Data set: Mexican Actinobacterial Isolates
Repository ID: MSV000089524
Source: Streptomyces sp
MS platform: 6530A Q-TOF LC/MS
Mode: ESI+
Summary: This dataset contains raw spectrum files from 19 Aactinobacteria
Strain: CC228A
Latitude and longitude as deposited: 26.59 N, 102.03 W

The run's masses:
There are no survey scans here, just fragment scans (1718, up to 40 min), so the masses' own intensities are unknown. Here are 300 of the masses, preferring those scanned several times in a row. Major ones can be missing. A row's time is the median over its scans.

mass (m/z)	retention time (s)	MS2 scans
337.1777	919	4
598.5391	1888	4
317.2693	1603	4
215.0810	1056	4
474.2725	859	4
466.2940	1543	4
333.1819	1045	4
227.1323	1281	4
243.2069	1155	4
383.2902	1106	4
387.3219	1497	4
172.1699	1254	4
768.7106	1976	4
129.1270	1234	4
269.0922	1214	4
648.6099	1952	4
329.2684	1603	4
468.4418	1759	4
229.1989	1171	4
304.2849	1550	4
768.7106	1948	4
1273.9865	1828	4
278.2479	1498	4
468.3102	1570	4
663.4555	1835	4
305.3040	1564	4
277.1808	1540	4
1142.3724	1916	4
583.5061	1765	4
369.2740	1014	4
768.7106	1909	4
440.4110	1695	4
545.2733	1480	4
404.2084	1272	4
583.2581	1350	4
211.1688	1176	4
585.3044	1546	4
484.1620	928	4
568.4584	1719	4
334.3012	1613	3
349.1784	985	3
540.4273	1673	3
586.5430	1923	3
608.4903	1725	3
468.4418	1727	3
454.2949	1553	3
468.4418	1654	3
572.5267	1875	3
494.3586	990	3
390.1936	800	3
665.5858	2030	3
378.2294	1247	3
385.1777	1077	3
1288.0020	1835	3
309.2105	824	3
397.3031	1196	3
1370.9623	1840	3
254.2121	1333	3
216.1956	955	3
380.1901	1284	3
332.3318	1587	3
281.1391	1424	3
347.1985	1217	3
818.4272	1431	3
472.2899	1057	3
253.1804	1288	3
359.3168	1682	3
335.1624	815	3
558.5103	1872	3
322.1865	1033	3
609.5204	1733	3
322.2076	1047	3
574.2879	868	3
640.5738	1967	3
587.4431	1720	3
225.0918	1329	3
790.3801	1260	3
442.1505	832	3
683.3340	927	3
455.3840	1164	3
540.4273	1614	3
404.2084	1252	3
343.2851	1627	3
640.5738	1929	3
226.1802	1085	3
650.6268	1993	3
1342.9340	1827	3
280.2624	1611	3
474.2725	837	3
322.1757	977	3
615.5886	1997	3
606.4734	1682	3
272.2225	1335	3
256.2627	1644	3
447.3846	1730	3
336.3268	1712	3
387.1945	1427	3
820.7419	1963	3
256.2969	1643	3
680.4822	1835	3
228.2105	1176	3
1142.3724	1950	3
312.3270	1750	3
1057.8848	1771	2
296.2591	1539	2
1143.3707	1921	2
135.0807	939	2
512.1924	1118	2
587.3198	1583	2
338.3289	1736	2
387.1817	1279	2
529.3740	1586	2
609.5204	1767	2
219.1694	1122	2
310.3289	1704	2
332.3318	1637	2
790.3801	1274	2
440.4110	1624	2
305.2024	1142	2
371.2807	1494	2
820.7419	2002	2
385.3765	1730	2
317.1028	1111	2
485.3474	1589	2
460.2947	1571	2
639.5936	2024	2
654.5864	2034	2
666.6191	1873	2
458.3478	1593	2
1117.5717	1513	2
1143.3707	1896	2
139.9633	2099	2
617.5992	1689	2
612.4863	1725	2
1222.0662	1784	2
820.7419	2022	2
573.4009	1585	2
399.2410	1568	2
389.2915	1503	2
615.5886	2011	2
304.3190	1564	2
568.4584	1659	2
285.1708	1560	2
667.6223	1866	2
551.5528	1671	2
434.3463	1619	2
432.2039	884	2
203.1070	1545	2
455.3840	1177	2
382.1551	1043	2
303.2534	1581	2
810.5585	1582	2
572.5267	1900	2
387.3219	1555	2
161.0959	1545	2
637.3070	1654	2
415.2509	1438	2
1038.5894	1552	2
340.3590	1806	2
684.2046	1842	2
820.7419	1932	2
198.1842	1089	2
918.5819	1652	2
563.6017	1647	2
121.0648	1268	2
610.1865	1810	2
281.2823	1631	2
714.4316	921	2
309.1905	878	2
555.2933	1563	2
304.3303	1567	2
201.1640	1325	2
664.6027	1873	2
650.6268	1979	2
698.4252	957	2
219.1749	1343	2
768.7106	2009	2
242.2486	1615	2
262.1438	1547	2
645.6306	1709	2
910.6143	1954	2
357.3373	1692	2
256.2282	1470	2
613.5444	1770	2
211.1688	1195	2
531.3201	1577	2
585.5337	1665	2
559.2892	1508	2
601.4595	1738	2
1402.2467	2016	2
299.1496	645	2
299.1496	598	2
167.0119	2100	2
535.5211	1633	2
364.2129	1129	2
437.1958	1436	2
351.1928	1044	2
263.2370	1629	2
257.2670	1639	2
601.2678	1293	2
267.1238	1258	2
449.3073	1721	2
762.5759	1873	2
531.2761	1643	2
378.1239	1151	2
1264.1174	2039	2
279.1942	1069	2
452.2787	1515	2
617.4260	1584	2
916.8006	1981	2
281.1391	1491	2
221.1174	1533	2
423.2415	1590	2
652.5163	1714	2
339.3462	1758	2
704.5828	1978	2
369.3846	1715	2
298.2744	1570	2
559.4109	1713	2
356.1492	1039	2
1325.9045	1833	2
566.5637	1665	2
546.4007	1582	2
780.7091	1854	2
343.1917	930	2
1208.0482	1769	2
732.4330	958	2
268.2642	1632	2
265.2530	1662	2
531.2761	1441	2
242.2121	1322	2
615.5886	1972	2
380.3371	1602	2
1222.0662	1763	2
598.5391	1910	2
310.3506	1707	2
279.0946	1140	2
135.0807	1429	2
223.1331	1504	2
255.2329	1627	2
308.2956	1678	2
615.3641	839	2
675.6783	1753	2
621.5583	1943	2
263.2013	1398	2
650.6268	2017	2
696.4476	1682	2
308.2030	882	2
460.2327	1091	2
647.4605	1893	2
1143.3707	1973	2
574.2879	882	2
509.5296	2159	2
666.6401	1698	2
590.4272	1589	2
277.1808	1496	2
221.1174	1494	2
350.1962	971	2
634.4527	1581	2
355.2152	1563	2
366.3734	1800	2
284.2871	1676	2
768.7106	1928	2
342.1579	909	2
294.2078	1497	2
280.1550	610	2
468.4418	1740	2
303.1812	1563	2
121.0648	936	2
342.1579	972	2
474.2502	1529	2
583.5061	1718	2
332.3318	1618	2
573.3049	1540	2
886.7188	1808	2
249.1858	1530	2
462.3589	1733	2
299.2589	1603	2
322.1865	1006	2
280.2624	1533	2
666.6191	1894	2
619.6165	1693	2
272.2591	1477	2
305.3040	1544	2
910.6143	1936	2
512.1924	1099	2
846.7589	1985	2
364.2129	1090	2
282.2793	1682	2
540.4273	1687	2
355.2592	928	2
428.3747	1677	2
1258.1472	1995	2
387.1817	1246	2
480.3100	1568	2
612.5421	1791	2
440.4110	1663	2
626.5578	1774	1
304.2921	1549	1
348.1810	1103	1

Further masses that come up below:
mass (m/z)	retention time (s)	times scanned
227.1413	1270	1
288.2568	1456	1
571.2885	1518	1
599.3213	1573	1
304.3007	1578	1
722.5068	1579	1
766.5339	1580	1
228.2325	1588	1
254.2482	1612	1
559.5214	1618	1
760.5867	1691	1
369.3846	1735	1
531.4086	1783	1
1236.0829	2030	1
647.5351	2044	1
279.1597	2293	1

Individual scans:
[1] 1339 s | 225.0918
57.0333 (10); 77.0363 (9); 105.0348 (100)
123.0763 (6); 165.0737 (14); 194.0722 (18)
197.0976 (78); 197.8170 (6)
[M+H-H2O]+ of C15H14O3; best candidate, uncertain: methyl 2-hydroxy-2,2-diphenylacetate, COC(=O)C(O)(c1ccccc1)c1ccccc1.
Candidates for C15H14O3 [M+H-H2O]+, with the chance of each:
  0.64 methyl 2-hydroxy-2,2-diphenylacetate, COC(=O)C(O)(c1ccccc1)c1ccccc1
  0.36 something else
Peak formulas, by exact mass:
  57.0333 = C3H5O+
  105.0348 = C7H5O+
  197.0976 = C14H13O+

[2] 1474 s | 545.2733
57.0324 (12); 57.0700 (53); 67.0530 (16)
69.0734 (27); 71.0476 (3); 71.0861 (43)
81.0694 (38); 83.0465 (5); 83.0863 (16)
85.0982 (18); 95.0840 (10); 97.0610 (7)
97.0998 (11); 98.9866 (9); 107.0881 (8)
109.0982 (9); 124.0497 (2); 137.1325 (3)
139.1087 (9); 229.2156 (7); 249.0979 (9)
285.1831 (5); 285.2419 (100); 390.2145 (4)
A weak lead: LPI 14:0, C23H45O12P, [M+H]+.
Peak formulas, by exact mass:
  57.0324 = C3H5O+
  57.0700 = C4H9+
  67.0530 = C5H7+
  71.0861 = C5H11+
  81.0694 = C6H9+
  83.0863 = C6H11+
  95.0840 = C7H11+
  97.0998 = C7H13+
  229.2156 = C14H29O2+
  249.0979 = C10H17O7+
  285.2419 = C17H33O3+

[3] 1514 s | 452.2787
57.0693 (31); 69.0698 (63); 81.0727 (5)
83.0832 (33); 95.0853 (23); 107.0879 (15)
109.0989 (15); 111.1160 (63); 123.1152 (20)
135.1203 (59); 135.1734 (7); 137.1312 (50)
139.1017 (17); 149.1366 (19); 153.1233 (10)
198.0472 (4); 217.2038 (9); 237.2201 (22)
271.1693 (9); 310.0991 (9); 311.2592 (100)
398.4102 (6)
[M+H]+ of LPE 16:1, C21H42NO7P (rule-based lipid annotation).
Peak formulas, by exact mass:
  57.0693 = C4H9+
  69.0698 = C5H9+
  95.0853 = C7H11+
  111.1160 = C8H15+
  123.1152 = C9H15+
  137.1312 = C10H17+
  237.2201 = C16H29O+
  311.2592 = C19H35O3+

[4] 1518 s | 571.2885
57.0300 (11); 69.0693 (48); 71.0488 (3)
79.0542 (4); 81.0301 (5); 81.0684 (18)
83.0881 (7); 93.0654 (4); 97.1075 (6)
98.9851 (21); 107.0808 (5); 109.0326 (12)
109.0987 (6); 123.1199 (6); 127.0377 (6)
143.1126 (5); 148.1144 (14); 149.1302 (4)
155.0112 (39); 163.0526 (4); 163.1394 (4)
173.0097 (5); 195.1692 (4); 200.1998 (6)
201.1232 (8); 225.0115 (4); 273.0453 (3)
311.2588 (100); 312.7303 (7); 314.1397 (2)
A weak lead: LPI 16:1, C25H47O12P, [M+H]+.
Peak formulas, by exact mass:
  69.0693 = C5H9+
  79.0542 = C6H7+
  81.0684 = C6H9+
  98.9851 = H4O4P+
  127.0377 = C6H7O3+
  173.0097 = C6H5O6+
  311.2588 = C19H35O3+

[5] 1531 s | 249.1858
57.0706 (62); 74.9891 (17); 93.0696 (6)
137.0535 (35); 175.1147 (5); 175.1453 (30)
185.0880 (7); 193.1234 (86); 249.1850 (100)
[M+H]+ of C16H24O2; best candidate, uncertain: 3',5'-Bis(tert-butyl)-4'-hydroxyacetophenone, CC(=O)c1cc(C(C)(C)C)c(O)c(C(C)(C)C)c1.
Candidates for C16H24O2 [M+H]+, with the chance of each:
  0.52 3',5'-Bis(tert-butyl)-4'-hydroxyacetophenone, CC(=O)c1cc(C(C)(C)C)c(O)c(C(C)(C)C)c1
  0.07 2,6-ditert-butyl-4-(1-hydroxyethenyl)phenol, C=C(O)c1cc(C(C)(C)C)c(O)c(C(C)(C)C)c1
  0.41 something else
Peak formulas, by exact mass:
  57.0706 = C4H9+
  93.0696 = C7H9+
  193.1234 = C12H17O2+
  249.1850 = C16H25O2+ (precursor)

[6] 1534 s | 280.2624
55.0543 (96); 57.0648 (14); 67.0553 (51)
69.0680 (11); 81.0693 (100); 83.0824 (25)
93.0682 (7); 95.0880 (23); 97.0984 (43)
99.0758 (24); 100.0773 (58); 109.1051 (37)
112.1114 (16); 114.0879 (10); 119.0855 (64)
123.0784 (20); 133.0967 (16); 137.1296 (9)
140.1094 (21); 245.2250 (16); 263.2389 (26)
A weak lead: FA 18:2 amide, C18H33NO, [M+H]+.
Peak formulas, by exact mass:
  55.0543 = C4H7+
  67.0553 = C5H7+
  81.0693 = C6H9+
  93.0682 = C7H9+
  100.0773 = C5H10NO+
  112.1114 = C7H14N+
  119.0855 = C9H11+
  245.2250 = C18H29+
  263.2389 = C18H31O+

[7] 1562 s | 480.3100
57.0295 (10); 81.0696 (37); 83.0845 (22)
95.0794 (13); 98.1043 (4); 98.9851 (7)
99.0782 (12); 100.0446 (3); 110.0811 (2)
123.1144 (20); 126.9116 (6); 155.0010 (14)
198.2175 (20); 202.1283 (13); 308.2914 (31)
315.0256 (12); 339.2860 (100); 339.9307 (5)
[M+H]+ of LPE 18:1, C23H46NO7P (rule-based lipid annotation).
Peak formulas, by exact mass:
  81.0696 = C6H9+
  83.0845 = C6H11+
  98.9851 = H4O4P+
  308.2914 = C20H38NO+
  339.2860 = C21H39O3+

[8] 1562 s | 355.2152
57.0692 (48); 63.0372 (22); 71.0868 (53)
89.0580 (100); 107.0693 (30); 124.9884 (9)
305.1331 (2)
Tentatively 2-(2-dodecoxyethoxy)ethyl hydrogen sulfate, CCCCCCCCCCCCOCCOCCOS(=O)(=O)O or a related isomer (C16H34O6S, [M+H]+).
Peak formulas, by exact mass:
  57.0692 = C4H9+
  71.0868 = C5H11+
  89.0580 = C4H9O2+
  107.0693 = C4H11O3+

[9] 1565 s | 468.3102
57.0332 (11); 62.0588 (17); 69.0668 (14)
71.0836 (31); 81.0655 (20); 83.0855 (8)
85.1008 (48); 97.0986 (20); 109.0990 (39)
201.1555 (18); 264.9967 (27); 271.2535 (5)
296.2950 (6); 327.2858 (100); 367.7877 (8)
lysophosphatidylethanolamine; LPE 17:0; C22H46NO7P; [M+H]+.
Peak formulas, by exact mass:
  57.0332 = C3H5O+
  62.0588 = C2H8NO+
  83.0855 = C6H11+
  85.1008 = C6H13+
  296.2950 = C19H38NO+
  327.2858 = C20H39O3+

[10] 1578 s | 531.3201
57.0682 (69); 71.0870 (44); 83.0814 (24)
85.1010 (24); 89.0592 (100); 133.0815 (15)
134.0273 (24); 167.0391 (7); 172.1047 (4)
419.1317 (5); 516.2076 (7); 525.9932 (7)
Tentatively CCCCCCCCCCCCOCCOCCOCCOCCOCCOCCOS(=O)(=O)O or a related isomer (C24H50O10S, [M+H]+).
Peak formulas, by exact mass:
  57.0682 = C4H9+
  71.0870 = C5H11+
  85.1010 = C6H13+
  89.0592 = C4H9O2+
  167.0391 = C5H11O4S+

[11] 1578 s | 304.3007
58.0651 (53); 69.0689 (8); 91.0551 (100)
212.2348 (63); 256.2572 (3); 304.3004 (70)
[M]+ of C21H38N: Benzododecinium, CCCCCCCCCCCC[N+](C)(C)Cc1ccccc1, or an isomer much like it.
Peak formulas, by exact mass:
  58.0651 = C3H8N+
  69.0689 = C5H9+
  91.0551 = C7H7+
  304.3004 = C21H38N+ (precursor)

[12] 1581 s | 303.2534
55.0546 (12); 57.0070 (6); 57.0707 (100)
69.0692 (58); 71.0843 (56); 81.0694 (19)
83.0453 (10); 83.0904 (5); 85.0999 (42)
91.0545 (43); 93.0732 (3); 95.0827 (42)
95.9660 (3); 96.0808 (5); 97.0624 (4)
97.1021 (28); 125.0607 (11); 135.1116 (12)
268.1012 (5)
A weak lead: MG 14:0, C17H34O4, [M+H]+.
Peak formulas, by exact mass:
  55.0546 = C4H7+
  57.0707 = C4H9+
  69.0692 = C5H9+
  71.0843 = C5H11+
  81.0694 = C6H9+
  85.0999 = C6H13+
  91.0545 = C7H7+
  97.1021 = C7H13+
  125.0607 = C7H9O2+

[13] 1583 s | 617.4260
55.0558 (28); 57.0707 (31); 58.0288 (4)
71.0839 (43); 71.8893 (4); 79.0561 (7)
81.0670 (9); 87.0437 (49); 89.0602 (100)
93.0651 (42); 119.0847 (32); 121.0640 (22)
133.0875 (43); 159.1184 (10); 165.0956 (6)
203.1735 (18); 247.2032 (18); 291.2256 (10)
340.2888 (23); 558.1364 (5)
[M+H]+ of C33H60O10: Nonoxynol-9, CCCCCCCCCc1ccc(OCCOCCOCCOCCOCCOCCOCCOCCOCCO)cc1, or an isomer much like it.
Candidates for C33H60O10 [M+H]+, with the chance of each:
  0.35 Nonoxynol-9, CCCCCCCCCc1ccc(OCCOCCOCCOCCOCCOCCOCCOCCOCCO)cc1
  0.04 CCC(C)CC(C)(CC)c1ccc(OCCOCCOCCOCCOCCOCCOCCOCCOCCO)cc1
  0.61 something else
Peak formulas, by exact mass:
  55.0558 = C4H7+
  57.0707 = C4H9+
  71.0839 = C5H11+
  79.0561 = C6H7+
  87.0437 = C4H7O2+
  89.0602 = C4H9O2+
  119.0847 = C9H11+
  121.0640 = C8H9O+
  133.0875 = C6H13O3+
  159.1184 = C12H15+
  247.2032 = C17H27O+

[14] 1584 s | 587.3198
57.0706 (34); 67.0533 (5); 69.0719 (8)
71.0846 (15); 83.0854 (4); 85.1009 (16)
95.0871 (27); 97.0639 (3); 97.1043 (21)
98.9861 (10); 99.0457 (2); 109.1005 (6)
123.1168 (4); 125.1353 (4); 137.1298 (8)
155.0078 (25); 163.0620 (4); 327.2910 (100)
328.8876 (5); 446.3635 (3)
Likely the lipid LPI 17:0 (C26H51O12P, [M+H]+).
Peak formulas, by exact mass:
  57.0706 = C4H9+
  67.0533 = C5H7+
  71.0846 = C5H11+
  85.1009 = C6H13+
  95.0871 = C7H11+
  98.9861 = H4O4P+
  109.1005 = C8H13+
  327.2910 = C20H39O3+

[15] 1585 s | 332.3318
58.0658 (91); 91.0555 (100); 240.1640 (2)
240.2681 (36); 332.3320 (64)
[M]+ of C23H42N: Benzyl-dimethyl-tetradecylammonium, CCCCCCCCCCCCCC[N+](C)(C)Cc1ccccc1, or an isomer much like it. Class: Benzene and substituted derivatives.
Candidates for C23H42N [M]+, with the chance of each:
  0.48 Benzyl-dimethyl-tetradecylammonium, CCCCCCCCCCCCCC[N+](C)(C)Cc1ccccc1
  0.52 something else
Peak formulas, by exact mass:
  58.0658 = C3H8N+
  91.0555 = C7H7+
  240.2681 = C16H34N+
  332.3320 = C23H42N+ (precursor)

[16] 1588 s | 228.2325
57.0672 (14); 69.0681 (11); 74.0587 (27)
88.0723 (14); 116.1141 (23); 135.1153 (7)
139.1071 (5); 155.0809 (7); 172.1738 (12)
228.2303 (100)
Tentatively Tetradecanamide, CCCCCCCCCCCCCC(N)=O or a related isomer (C14H29NO, [M+H]+).

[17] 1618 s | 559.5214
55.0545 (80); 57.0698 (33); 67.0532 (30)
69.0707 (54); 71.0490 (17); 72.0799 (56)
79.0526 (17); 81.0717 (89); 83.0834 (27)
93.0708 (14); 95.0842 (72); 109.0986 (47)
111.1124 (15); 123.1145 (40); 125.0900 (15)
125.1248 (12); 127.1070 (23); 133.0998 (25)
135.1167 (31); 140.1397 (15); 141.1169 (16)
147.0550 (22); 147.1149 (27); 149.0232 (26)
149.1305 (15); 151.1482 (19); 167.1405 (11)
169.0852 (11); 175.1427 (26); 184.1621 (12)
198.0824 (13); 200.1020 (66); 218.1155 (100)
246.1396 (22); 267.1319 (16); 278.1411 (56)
A weak lead: FA 18:2 amide, C18H33NO, [2M+H]+. Another ion of the same compound would help confirm this.
Peak formulas, by exact mass:
  55.0545 = C4H7+
  57.0698 = C4H9+
  67.0532 = C5H7+
  69.0707 = C5H9+
  71.0490 = C4H7O+
  72.0799 = C4H10N+
  79.0526 = C6H7+
  81.0717 = C6H9+
  93.0708 = C7H9+
  95.0842 = C7H11+
  133.0998 = C10H13+
  135.1167 = C10H15+
  147.0550 = C8H7N2O+
  149.1305 = C6H17N2O2+
  151.1482 = C11H19+
  175.1427 = C8H19N2O2+
  218.1155 = C13H16NO2+

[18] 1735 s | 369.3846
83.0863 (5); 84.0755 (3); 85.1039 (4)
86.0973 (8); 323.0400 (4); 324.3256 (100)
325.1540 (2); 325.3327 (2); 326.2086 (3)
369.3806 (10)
Tentatively Stearamidopropyl dimethylamine, CCCCCCCCCCCCCCCCCC(=O)NCCCN(C)C or a related isomer (C23H48N2O, [M+H]+).
Candidates for C23H48N2O [M+H]+, with the chance of each:
  0.45 Stearamidopropyl dimethylamine, CCCCCCCCCCCCCCCCCC(=O)NCCCN(C)C
  0.03 N-[3-(dimethylamino)propyl]-16-methylheptadecanamide, CC(C)CCCCCCCCCCCCCCC(=O)NCCCN(C)C
  0.52 something else
Peak formulas, by exact mass:
  83.0863 = C6H11+
  86.0973 = C5H12N+
  324.3256 = C21H42NO+
  369.3806 = C23H49N2O+ (precursor)

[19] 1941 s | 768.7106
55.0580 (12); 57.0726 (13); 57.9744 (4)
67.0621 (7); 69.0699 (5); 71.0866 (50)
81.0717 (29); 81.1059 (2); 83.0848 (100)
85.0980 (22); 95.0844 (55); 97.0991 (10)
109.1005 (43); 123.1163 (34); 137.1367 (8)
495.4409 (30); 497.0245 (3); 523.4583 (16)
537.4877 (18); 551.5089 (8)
[M+NH4]+ of TG 44:0, C47H90O6 (rule-based lipid annotation).
Peak formulas, by exact mass:
  69.0699 = C5H9+
  71.0866 = C5H11+
  81.0717 = C6H9+
  83.0848 = C6H11+
  95.0844 = C7H11+
  109.1005 = C8H13+
  123.1163 = C9H15+
  495.4409 = C31H59O4+
  537.4877 = C34H65O4+
  551.5089 = C35H67O4+

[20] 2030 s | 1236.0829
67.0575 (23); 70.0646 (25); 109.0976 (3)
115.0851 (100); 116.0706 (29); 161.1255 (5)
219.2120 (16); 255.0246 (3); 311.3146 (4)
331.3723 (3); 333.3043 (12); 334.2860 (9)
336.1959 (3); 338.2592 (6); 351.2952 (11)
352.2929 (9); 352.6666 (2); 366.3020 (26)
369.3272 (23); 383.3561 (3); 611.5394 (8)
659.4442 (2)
A weak lead: HexCer 72:8;O2, C78H139NO8, [M+NH4]+.
Peak formulas, by exact mass:
  70.0646 = C4H8N+
  115.0851 = C5H11N2O+
  116.0706 = C5H10NO2+
  219.2120 = C16H27+
  366.3020 = C22H40NO3+
  369.3272 = C25H41N2+

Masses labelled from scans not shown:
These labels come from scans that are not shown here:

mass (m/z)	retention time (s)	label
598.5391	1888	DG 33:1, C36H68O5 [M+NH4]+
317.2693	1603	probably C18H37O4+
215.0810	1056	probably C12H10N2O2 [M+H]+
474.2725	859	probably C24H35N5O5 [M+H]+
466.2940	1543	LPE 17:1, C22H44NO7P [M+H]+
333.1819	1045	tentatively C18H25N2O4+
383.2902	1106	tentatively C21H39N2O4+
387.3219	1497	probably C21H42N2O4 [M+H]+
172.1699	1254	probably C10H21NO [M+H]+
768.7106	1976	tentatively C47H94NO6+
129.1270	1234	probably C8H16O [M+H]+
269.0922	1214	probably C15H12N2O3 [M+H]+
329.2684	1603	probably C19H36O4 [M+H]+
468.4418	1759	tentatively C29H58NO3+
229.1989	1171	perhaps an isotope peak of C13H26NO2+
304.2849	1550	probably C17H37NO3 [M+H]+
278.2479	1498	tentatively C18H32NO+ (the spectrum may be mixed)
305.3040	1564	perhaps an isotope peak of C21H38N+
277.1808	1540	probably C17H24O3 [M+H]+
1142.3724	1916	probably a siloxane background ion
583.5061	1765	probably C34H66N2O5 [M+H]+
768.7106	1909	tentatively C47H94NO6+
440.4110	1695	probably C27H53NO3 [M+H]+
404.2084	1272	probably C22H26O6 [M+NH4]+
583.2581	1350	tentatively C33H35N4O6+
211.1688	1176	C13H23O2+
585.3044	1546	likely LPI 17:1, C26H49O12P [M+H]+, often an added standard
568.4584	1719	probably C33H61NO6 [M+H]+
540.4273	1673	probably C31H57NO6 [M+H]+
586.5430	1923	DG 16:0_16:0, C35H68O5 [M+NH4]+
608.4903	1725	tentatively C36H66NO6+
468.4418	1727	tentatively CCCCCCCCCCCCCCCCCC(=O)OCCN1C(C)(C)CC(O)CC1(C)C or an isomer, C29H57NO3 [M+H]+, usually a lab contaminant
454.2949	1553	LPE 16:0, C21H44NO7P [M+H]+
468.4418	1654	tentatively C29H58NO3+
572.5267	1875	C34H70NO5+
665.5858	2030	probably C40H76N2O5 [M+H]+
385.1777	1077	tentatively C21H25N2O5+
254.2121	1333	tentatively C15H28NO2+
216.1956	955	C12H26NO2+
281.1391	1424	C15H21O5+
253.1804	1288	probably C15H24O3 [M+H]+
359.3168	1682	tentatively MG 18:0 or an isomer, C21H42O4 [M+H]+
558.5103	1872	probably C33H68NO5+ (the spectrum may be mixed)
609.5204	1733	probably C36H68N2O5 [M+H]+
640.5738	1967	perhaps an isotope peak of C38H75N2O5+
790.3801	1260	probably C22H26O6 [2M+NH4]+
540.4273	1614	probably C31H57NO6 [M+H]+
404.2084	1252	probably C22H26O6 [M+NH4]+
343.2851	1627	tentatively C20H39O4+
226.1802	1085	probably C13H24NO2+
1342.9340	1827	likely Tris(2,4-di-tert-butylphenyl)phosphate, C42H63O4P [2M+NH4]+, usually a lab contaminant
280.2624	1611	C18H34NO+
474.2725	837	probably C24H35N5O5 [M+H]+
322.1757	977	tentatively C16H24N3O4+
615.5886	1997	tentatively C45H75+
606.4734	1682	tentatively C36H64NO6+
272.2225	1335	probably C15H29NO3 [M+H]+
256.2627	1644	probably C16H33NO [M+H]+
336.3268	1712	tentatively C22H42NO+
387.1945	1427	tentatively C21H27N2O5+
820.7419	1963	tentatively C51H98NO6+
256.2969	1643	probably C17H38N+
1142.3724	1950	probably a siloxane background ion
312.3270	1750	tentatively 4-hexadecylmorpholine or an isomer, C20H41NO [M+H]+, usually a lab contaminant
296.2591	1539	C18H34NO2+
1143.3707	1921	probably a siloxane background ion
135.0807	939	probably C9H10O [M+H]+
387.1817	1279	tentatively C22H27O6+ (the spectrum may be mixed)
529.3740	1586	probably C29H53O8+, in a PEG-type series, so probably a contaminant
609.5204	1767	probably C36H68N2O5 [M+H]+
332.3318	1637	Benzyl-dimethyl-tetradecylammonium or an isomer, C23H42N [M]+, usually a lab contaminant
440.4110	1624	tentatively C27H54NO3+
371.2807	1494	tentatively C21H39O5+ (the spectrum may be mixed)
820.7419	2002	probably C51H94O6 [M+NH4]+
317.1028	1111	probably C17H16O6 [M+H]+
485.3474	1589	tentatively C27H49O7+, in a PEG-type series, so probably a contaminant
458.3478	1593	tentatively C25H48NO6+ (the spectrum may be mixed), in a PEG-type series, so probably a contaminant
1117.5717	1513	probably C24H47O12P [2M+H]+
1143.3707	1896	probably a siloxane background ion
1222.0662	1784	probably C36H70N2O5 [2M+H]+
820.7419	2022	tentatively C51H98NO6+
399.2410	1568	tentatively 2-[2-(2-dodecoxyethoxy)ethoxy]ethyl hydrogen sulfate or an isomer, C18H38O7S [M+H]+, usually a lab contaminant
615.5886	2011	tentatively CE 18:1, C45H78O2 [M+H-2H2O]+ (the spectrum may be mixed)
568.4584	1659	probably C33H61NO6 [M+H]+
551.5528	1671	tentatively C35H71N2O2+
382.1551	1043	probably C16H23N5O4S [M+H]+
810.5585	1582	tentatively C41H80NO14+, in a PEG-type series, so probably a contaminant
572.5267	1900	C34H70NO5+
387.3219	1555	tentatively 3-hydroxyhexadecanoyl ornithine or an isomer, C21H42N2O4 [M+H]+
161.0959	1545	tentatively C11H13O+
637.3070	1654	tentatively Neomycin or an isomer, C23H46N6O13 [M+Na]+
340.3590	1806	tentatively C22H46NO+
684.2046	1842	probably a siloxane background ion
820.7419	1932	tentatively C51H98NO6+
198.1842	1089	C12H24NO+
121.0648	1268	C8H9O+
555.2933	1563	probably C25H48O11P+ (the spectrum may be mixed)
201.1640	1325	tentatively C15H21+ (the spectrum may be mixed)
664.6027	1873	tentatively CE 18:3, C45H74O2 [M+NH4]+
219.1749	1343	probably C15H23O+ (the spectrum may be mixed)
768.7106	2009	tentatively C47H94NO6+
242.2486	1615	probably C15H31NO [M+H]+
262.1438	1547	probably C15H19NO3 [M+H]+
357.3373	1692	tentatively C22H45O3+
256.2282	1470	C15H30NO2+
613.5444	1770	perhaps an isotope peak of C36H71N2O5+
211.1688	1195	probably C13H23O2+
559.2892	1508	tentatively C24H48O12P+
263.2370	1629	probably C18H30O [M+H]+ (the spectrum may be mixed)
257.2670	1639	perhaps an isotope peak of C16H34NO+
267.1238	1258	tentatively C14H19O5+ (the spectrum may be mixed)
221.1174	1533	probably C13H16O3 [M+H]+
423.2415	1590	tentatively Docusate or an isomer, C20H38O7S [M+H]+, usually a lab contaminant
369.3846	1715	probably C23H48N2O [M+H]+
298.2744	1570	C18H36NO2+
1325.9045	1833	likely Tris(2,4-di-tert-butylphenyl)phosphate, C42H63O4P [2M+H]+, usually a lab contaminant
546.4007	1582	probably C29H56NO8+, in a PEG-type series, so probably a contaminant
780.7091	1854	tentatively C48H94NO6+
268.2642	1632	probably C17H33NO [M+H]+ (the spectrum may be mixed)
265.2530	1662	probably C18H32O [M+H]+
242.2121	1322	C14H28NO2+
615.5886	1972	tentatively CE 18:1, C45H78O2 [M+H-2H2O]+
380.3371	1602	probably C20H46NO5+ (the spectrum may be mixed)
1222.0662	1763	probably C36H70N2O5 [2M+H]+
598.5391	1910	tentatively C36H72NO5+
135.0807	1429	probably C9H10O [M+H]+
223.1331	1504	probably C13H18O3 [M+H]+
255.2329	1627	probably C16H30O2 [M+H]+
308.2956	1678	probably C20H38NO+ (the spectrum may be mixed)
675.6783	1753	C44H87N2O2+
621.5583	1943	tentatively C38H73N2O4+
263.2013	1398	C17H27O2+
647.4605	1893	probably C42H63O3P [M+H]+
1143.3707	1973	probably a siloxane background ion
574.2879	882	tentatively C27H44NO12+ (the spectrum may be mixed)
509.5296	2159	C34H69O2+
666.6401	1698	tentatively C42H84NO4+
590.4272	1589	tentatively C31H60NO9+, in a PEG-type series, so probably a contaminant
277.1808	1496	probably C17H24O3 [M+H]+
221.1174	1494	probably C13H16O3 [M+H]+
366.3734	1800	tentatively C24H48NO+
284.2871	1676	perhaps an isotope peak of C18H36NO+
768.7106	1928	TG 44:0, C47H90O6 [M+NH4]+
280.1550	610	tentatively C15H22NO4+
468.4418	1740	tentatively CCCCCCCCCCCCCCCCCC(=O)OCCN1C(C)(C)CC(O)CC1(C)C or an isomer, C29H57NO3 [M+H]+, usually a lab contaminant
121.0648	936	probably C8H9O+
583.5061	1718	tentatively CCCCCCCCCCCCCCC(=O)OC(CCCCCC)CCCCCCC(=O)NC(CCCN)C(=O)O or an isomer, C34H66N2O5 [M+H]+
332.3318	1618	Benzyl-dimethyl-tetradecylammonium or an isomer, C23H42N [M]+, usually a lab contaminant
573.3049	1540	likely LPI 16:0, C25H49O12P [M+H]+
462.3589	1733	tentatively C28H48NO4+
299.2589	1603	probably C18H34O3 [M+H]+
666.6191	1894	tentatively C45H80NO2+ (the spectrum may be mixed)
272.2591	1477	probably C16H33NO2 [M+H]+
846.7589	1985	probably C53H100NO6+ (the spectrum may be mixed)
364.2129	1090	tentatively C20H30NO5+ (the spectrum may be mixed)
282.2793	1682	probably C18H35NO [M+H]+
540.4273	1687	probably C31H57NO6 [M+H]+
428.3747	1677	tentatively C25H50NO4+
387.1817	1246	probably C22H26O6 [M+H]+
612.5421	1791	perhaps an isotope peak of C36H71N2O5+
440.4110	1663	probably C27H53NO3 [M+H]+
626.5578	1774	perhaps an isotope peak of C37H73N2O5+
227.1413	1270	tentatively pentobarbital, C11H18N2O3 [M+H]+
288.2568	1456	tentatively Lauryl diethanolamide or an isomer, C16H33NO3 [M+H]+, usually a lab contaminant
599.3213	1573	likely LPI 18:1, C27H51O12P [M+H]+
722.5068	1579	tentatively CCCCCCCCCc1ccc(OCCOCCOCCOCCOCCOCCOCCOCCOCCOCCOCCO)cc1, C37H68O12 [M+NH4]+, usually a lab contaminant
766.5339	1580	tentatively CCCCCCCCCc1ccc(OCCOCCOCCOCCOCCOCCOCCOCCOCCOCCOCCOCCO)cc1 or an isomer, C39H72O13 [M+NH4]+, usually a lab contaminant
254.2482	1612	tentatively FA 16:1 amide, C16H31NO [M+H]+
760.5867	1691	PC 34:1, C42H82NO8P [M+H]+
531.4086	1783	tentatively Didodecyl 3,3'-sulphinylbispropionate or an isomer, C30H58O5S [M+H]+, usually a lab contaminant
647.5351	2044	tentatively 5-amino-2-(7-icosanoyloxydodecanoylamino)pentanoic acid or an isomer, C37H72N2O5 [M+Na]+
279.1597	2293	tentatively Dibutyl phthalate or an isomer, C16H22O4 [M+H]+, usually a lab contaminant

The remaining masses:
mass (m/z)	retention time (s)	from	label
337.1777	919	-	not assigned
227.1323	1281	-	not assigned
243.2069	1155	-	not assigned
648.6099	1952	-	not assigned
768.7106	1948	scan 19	TG 44:0, C47H90O6 [M+NH4]+
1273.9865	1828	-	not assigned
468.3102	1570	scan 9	LPE 17:0, C22H46NO7P [M+H]+
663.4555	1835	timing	probably [M+H]+ of the molecule that gives 1325.9045 (likely Tris(2,4-di-tert-butylphenyl)phosphate), usually a lab contaminant
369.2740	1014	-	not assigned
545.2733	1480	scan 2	tentatively LPI 14:0, C23H45O12P [M+H]+
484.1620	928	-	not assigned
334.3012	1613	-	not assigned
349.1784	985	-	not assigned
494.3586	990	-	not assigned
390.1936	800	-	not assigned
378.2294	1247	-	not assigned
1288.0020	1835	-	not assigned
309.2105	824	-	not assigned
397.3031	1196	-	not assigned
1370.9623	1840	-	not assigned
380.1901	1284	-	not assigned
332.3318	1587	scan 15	Benzyl-dimethyl-tetradecylammonium or an isomer, C23H42N [M]+, usually a lab contaminant
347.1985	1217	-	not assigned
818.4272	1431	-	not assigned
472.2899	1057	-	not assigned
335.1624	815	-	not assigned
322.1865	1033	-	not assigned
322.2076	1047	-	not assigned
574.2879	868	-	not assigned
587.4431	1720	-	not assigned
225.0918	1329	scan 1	tentatively methyl 2-hydroxy-2,2-diphenylacetate, C15H14O3 [M+H-H2O]+
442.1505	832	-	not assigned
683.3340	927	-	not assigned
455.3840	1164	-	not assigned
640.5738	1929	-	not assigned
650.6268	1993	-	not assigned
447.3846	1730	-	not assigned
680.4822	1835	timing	probably [M+NH4]+ of the molecule that gives 1325.9045 (likely Tris(2,4-di-tert-butylphenyl)phosphate), usually a lab contaminant
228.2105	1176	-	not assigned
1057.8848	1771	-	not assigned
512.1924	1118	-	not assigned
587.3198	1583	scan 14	likely LPI 17:0, C26H51O12P [M+H]+
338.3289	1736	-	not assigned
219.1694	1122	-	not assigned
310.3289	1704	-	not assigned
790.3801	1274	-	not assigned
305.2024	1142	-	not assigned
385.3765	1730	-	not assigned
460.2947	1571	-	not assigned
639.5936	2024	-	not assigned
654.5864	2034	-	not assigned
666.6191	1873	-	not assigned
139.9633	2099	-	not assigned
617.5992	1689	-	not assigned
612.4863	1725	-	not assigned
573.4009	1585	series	likely an ethoxylated polymer, in a series with steps of C2H4O
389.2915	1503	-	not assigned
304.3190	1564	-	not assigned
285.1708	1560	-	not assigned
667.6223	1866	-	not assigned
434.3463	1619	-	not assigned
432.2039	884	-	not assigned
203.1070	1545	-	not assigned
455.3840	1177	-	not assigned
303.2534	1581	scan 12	tentatively MG 14:0, C17H34O4 [M+H]+
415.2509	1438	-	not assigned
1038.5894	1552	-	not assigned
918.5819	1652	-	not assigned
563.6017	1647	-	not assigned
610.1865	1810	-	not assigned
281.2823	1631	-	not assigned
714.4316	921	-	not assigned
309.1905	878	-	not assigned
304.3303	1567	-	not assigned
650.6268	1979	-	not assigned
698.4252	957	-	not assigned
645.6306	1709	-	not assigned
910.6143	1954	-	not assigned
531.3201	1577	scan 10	tentatively CCCCCCCCCCCCOCCOCCOCCOCCOCCOCCOS(=O)(=O)O or an isomer, C24H50O10S [M+H]+, usually a lab contaminant
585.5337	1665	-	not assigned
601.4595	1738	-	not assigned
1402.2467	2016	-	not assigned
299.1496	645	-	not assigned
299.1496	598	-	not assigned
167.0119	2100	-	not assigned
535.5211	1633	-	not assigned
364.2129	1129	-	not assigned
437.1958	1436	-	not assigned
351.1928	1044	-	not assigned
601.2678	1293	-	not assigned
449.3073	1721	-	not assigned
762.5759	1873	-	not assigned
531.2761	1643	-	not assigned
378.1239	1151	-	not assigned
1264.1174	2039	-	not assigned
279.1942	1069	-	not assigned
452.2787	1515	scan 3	LPE 16:1, C21H42NO7P [M+H]+
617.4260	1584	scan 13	Nonoxynol-9 or an isomer, C33H60O10 [M+H]+, usually a lab contaminant
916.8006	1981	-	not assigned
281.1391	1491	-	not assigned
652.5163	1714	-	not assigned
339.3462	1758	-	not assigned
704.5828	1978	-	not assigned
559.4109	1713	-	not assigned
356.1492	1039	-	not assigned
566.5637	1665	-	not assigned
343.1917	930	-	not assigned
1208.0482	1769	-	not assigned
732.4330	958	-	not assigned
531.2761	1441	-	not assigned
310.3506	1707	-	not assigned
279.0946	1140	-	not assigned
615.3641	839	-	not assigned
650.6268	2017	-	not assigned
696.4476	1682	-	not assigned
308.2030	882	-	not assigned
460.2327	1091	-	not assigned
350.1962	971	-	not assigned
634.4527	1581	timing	probably [M+NH4]+ of the molecule that gives 617.4260 (Nonoxynol-9 or an isomer), usually a lab contaminant
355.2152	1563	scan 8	tentatively 2-(2-dodecoxyethoxy)ethyl hydrogen sulfate or an isomer, C16H34O6S [M+H]+, usually a lab contaminant
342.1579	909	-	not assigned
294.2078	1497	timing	probably [M+NH4]+ of the molecule that gives 277.1808 (C17H24O3)
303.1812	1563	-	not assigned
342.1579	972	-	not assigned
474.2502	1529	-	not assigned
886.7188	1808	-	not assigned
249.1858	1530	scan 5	tentatively 3',5'-Bis(tert-butyl)-4'-hydroxyacetophenone, C16H24O2 [M+H]+, usually a lab contaminant
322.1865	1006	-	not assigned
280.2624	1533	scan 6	tentatively FA 18:2 amide, C18H33NO [M+H]+
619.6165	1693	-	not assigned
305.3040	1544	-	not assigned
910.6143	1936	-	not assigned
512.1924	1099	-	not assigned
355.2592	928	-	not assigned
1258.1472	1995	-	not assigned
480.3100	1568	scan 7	LPE 18:1, C23H46NO7P [M+H]+
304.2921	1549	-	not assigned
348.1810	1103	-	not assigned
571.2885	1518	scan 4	tentatively LPI 16:1, C25H47O12P [M+H]+
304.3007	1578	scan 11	Benzododecinium or an isomer, C21H38N [M]+, usually a lab contaminant
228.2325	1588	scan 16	tentatively Tetradecanamide or an isomer, C14H29NO [M+H]+, usually a lab contaminant
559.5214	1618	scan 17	tentatively FA 18:2 amide, C18H33NO [2M+H]+
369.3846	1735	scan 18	tentatively Stearamidopropyl dimethylamine or an isomer, C23H48N2O [M+H]+, usually a lab contaminant
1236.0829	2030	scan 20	tentatively HexCer 72:8;O2, C78H139NO8 [M+NH4]+

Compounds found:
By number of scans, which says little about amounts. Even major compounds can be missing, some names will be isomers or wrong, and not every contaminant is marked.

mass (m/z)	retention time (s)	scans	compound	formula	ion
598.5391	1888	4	DG 33:1	C36H68O5	[M+NH4]+
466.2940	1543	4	LPE 17:1	C22H44NO7P	[M+H]+
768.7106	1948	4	TG 44:0	C47H90O6	[M+NH4]+
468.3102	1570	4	LPE 17:0	C22H46NO7P	[M+H]+
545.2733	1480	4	tentatively LPI 14:0	C23H45O12P	[M+H]+
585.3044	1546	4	likely LPI 17:1, often an added standard	C26H49O12P	[M+H]+
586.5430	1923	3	DG 16:0_16:0	C35H68O5	[M+NH4]+
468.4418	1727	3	tentatively CCCCCCCCCCCCCCCCCC(=O)OCCN1C(C)(C)CC(O)CC1(C)C or an isomer, usually a lab contaminant	C29H57NO3	[M+H]+
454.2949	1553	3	LPE 16:0	C21H44NO7P	[M+H]+
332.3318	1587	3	Benzyl-dimethyl-tetradecylammonium or an isomer, usually a lab contaminant	C23H42N	[M]+
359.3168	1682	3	tentatively MG 18:0 or an isomer	C21H42O4	[M+H]+
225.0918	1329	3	tentatively methyl 2-hydroxy-2,2-diphenylacetate	C15H14O3	[M+H-H2O]+
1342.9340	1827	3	likely Tris(2,4-di-tert-butylphenyl)phosphate, usually a lab contaminant	C42H63O4P	[2M+NH4]+
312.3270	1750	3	tentatively 4-hexadecylmorpholine or an isomer, usually a lab contaminant	C20H41NO	[M+H]+
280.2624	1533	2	tentatively FA 18:2 amide	C18H33NO	[M+H]+
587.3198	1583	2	likely LPI 17:0	C26H51O12P	[M+H]+
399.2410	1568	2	tentatively 2-[2-(2-dodecoxyethoxy)ethoxy]ethyl hydrogen sulfate or an isomer, usually a lab contaminant	C18H38O7S	[M+H]+
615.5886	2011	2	tentatively CE 18:1 (the spectrum may be mixed)	C45H78O2	[M+H-2H2O]+
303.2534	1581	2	tentatively MG 14:0	C17H34O4	[M+H]+
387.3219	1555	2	tentatively 3-hydroxyhexadecanoyl ornithine or an isomer	C21H42N2O4	[M+H]+
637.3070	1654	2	tentatively Neomycin or an isomer	C23H46N6O13	[M+Na]+
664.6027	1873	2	tentatively CE 18:3	C45H74O2	[M+NH4]+
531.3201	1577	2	tentatively CCCCCCCCCCCCOCCOCCOCCOCCOCCOCCOS(=O)(=O)O or an isomer, usually a lab contaminant	C24H50O10S	[M+H]+
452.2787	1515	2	LPE 16:1	C21H42NO7P	[M+H]+
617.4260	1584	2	Nonoxynol-9 or an isomer, usually a lab contaminant	C33H60O10	[M+H]+
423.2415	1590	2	tentatively Docusate or an isomer, usually a lab contaminant	C20H38O7S	[M+H]+
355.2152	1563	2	tentatively 2-(2-dodecoxyethoxy)ethyl hydrogen sulfate or an isomer, usually a lab contaminant	C16H34O6S	[M+H]+
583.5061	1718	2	tentatively CCCCCCCCCCCCCCC(=O)OC(CCCCCC)CCCCCCC(=O)NC(CCCN)C(=O)O or an isomer	C34H66N2O5	[M+H]+
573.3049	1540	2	likely LPI 16:0	C25H49O12P	[M+H]+
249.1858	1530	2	tentatively 3',5'-Bis(tert-butyl)-4'-hydroxyacetophenone, usually a lab contaminant	C16H24O2	[M+H]+
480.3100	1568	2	LPE 18:1	C23H46NO7P	[M+H]+
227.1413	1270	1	tentatively pentobarbital	C11H18N2O3	[M+H]+
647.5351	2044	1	tentatively 5-amino-2-(7-icosanoyloxydodecanoylamino)pentanoic acid or an isomer	C37H72N2O5	[M+Na]+
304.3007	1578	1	Benzododecinium or an isomer, usually a lab contaminant	C21H38N	[M]+
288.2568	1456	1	tentatively Lauryl diethanolamide or an isomer, usually a lab contaminant	C16H33NO3	[M+H]+
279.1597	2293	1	tentatively Dibutyl phthalate or an isomer, usually a lab contaminant	C16H22O4	[M+H]+
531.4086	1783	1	tentatively Didodecyl 3,3'-sulphinylbispropionate or an isomer, usually a lab contaminant	C30H58O5S	[M+H]+
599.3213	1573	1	likely LPI 18:1	C27H51O12P	[M+H]+
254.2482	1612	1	tentatively FA 16:1 amide	C16H31NO	[M+H]+
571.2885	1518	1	tentatively LPI 16:1	C25H47O12P	[M+H]+
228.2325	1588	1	tentatively Tetradecanamide or an isomer, usually a lab contaminant	C14H29NO	[M+H]+
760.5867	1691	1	PC 34:1	C42H82NO8P	[M+H]+
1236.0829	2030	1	tentatively HexCer 72:8;O2	C78H139NO8	[M+NH4]+
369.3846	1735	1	tentatively Stearamidopropyl dimethylamine or an isomer, usually a lab contaminant	C23H48N2O	[M+H]+
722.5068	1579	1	tentatively CCCCCCCCCc1ccc(OCCOCCOCCOCCOCCOCCOCCOCCOCCOCCOCCO)cc1, usually a lab contaminant	C37H68O12	[M+NH4]+
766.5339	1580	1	tentatively CCCCCCCCCc1ccc(OCCOCCOCCOCCOCCOCCOCCOCCOCCOCCOCCOCCO)cc1 or an isomer, usually a lab contaminant	C39H72O13	[M+NH4]+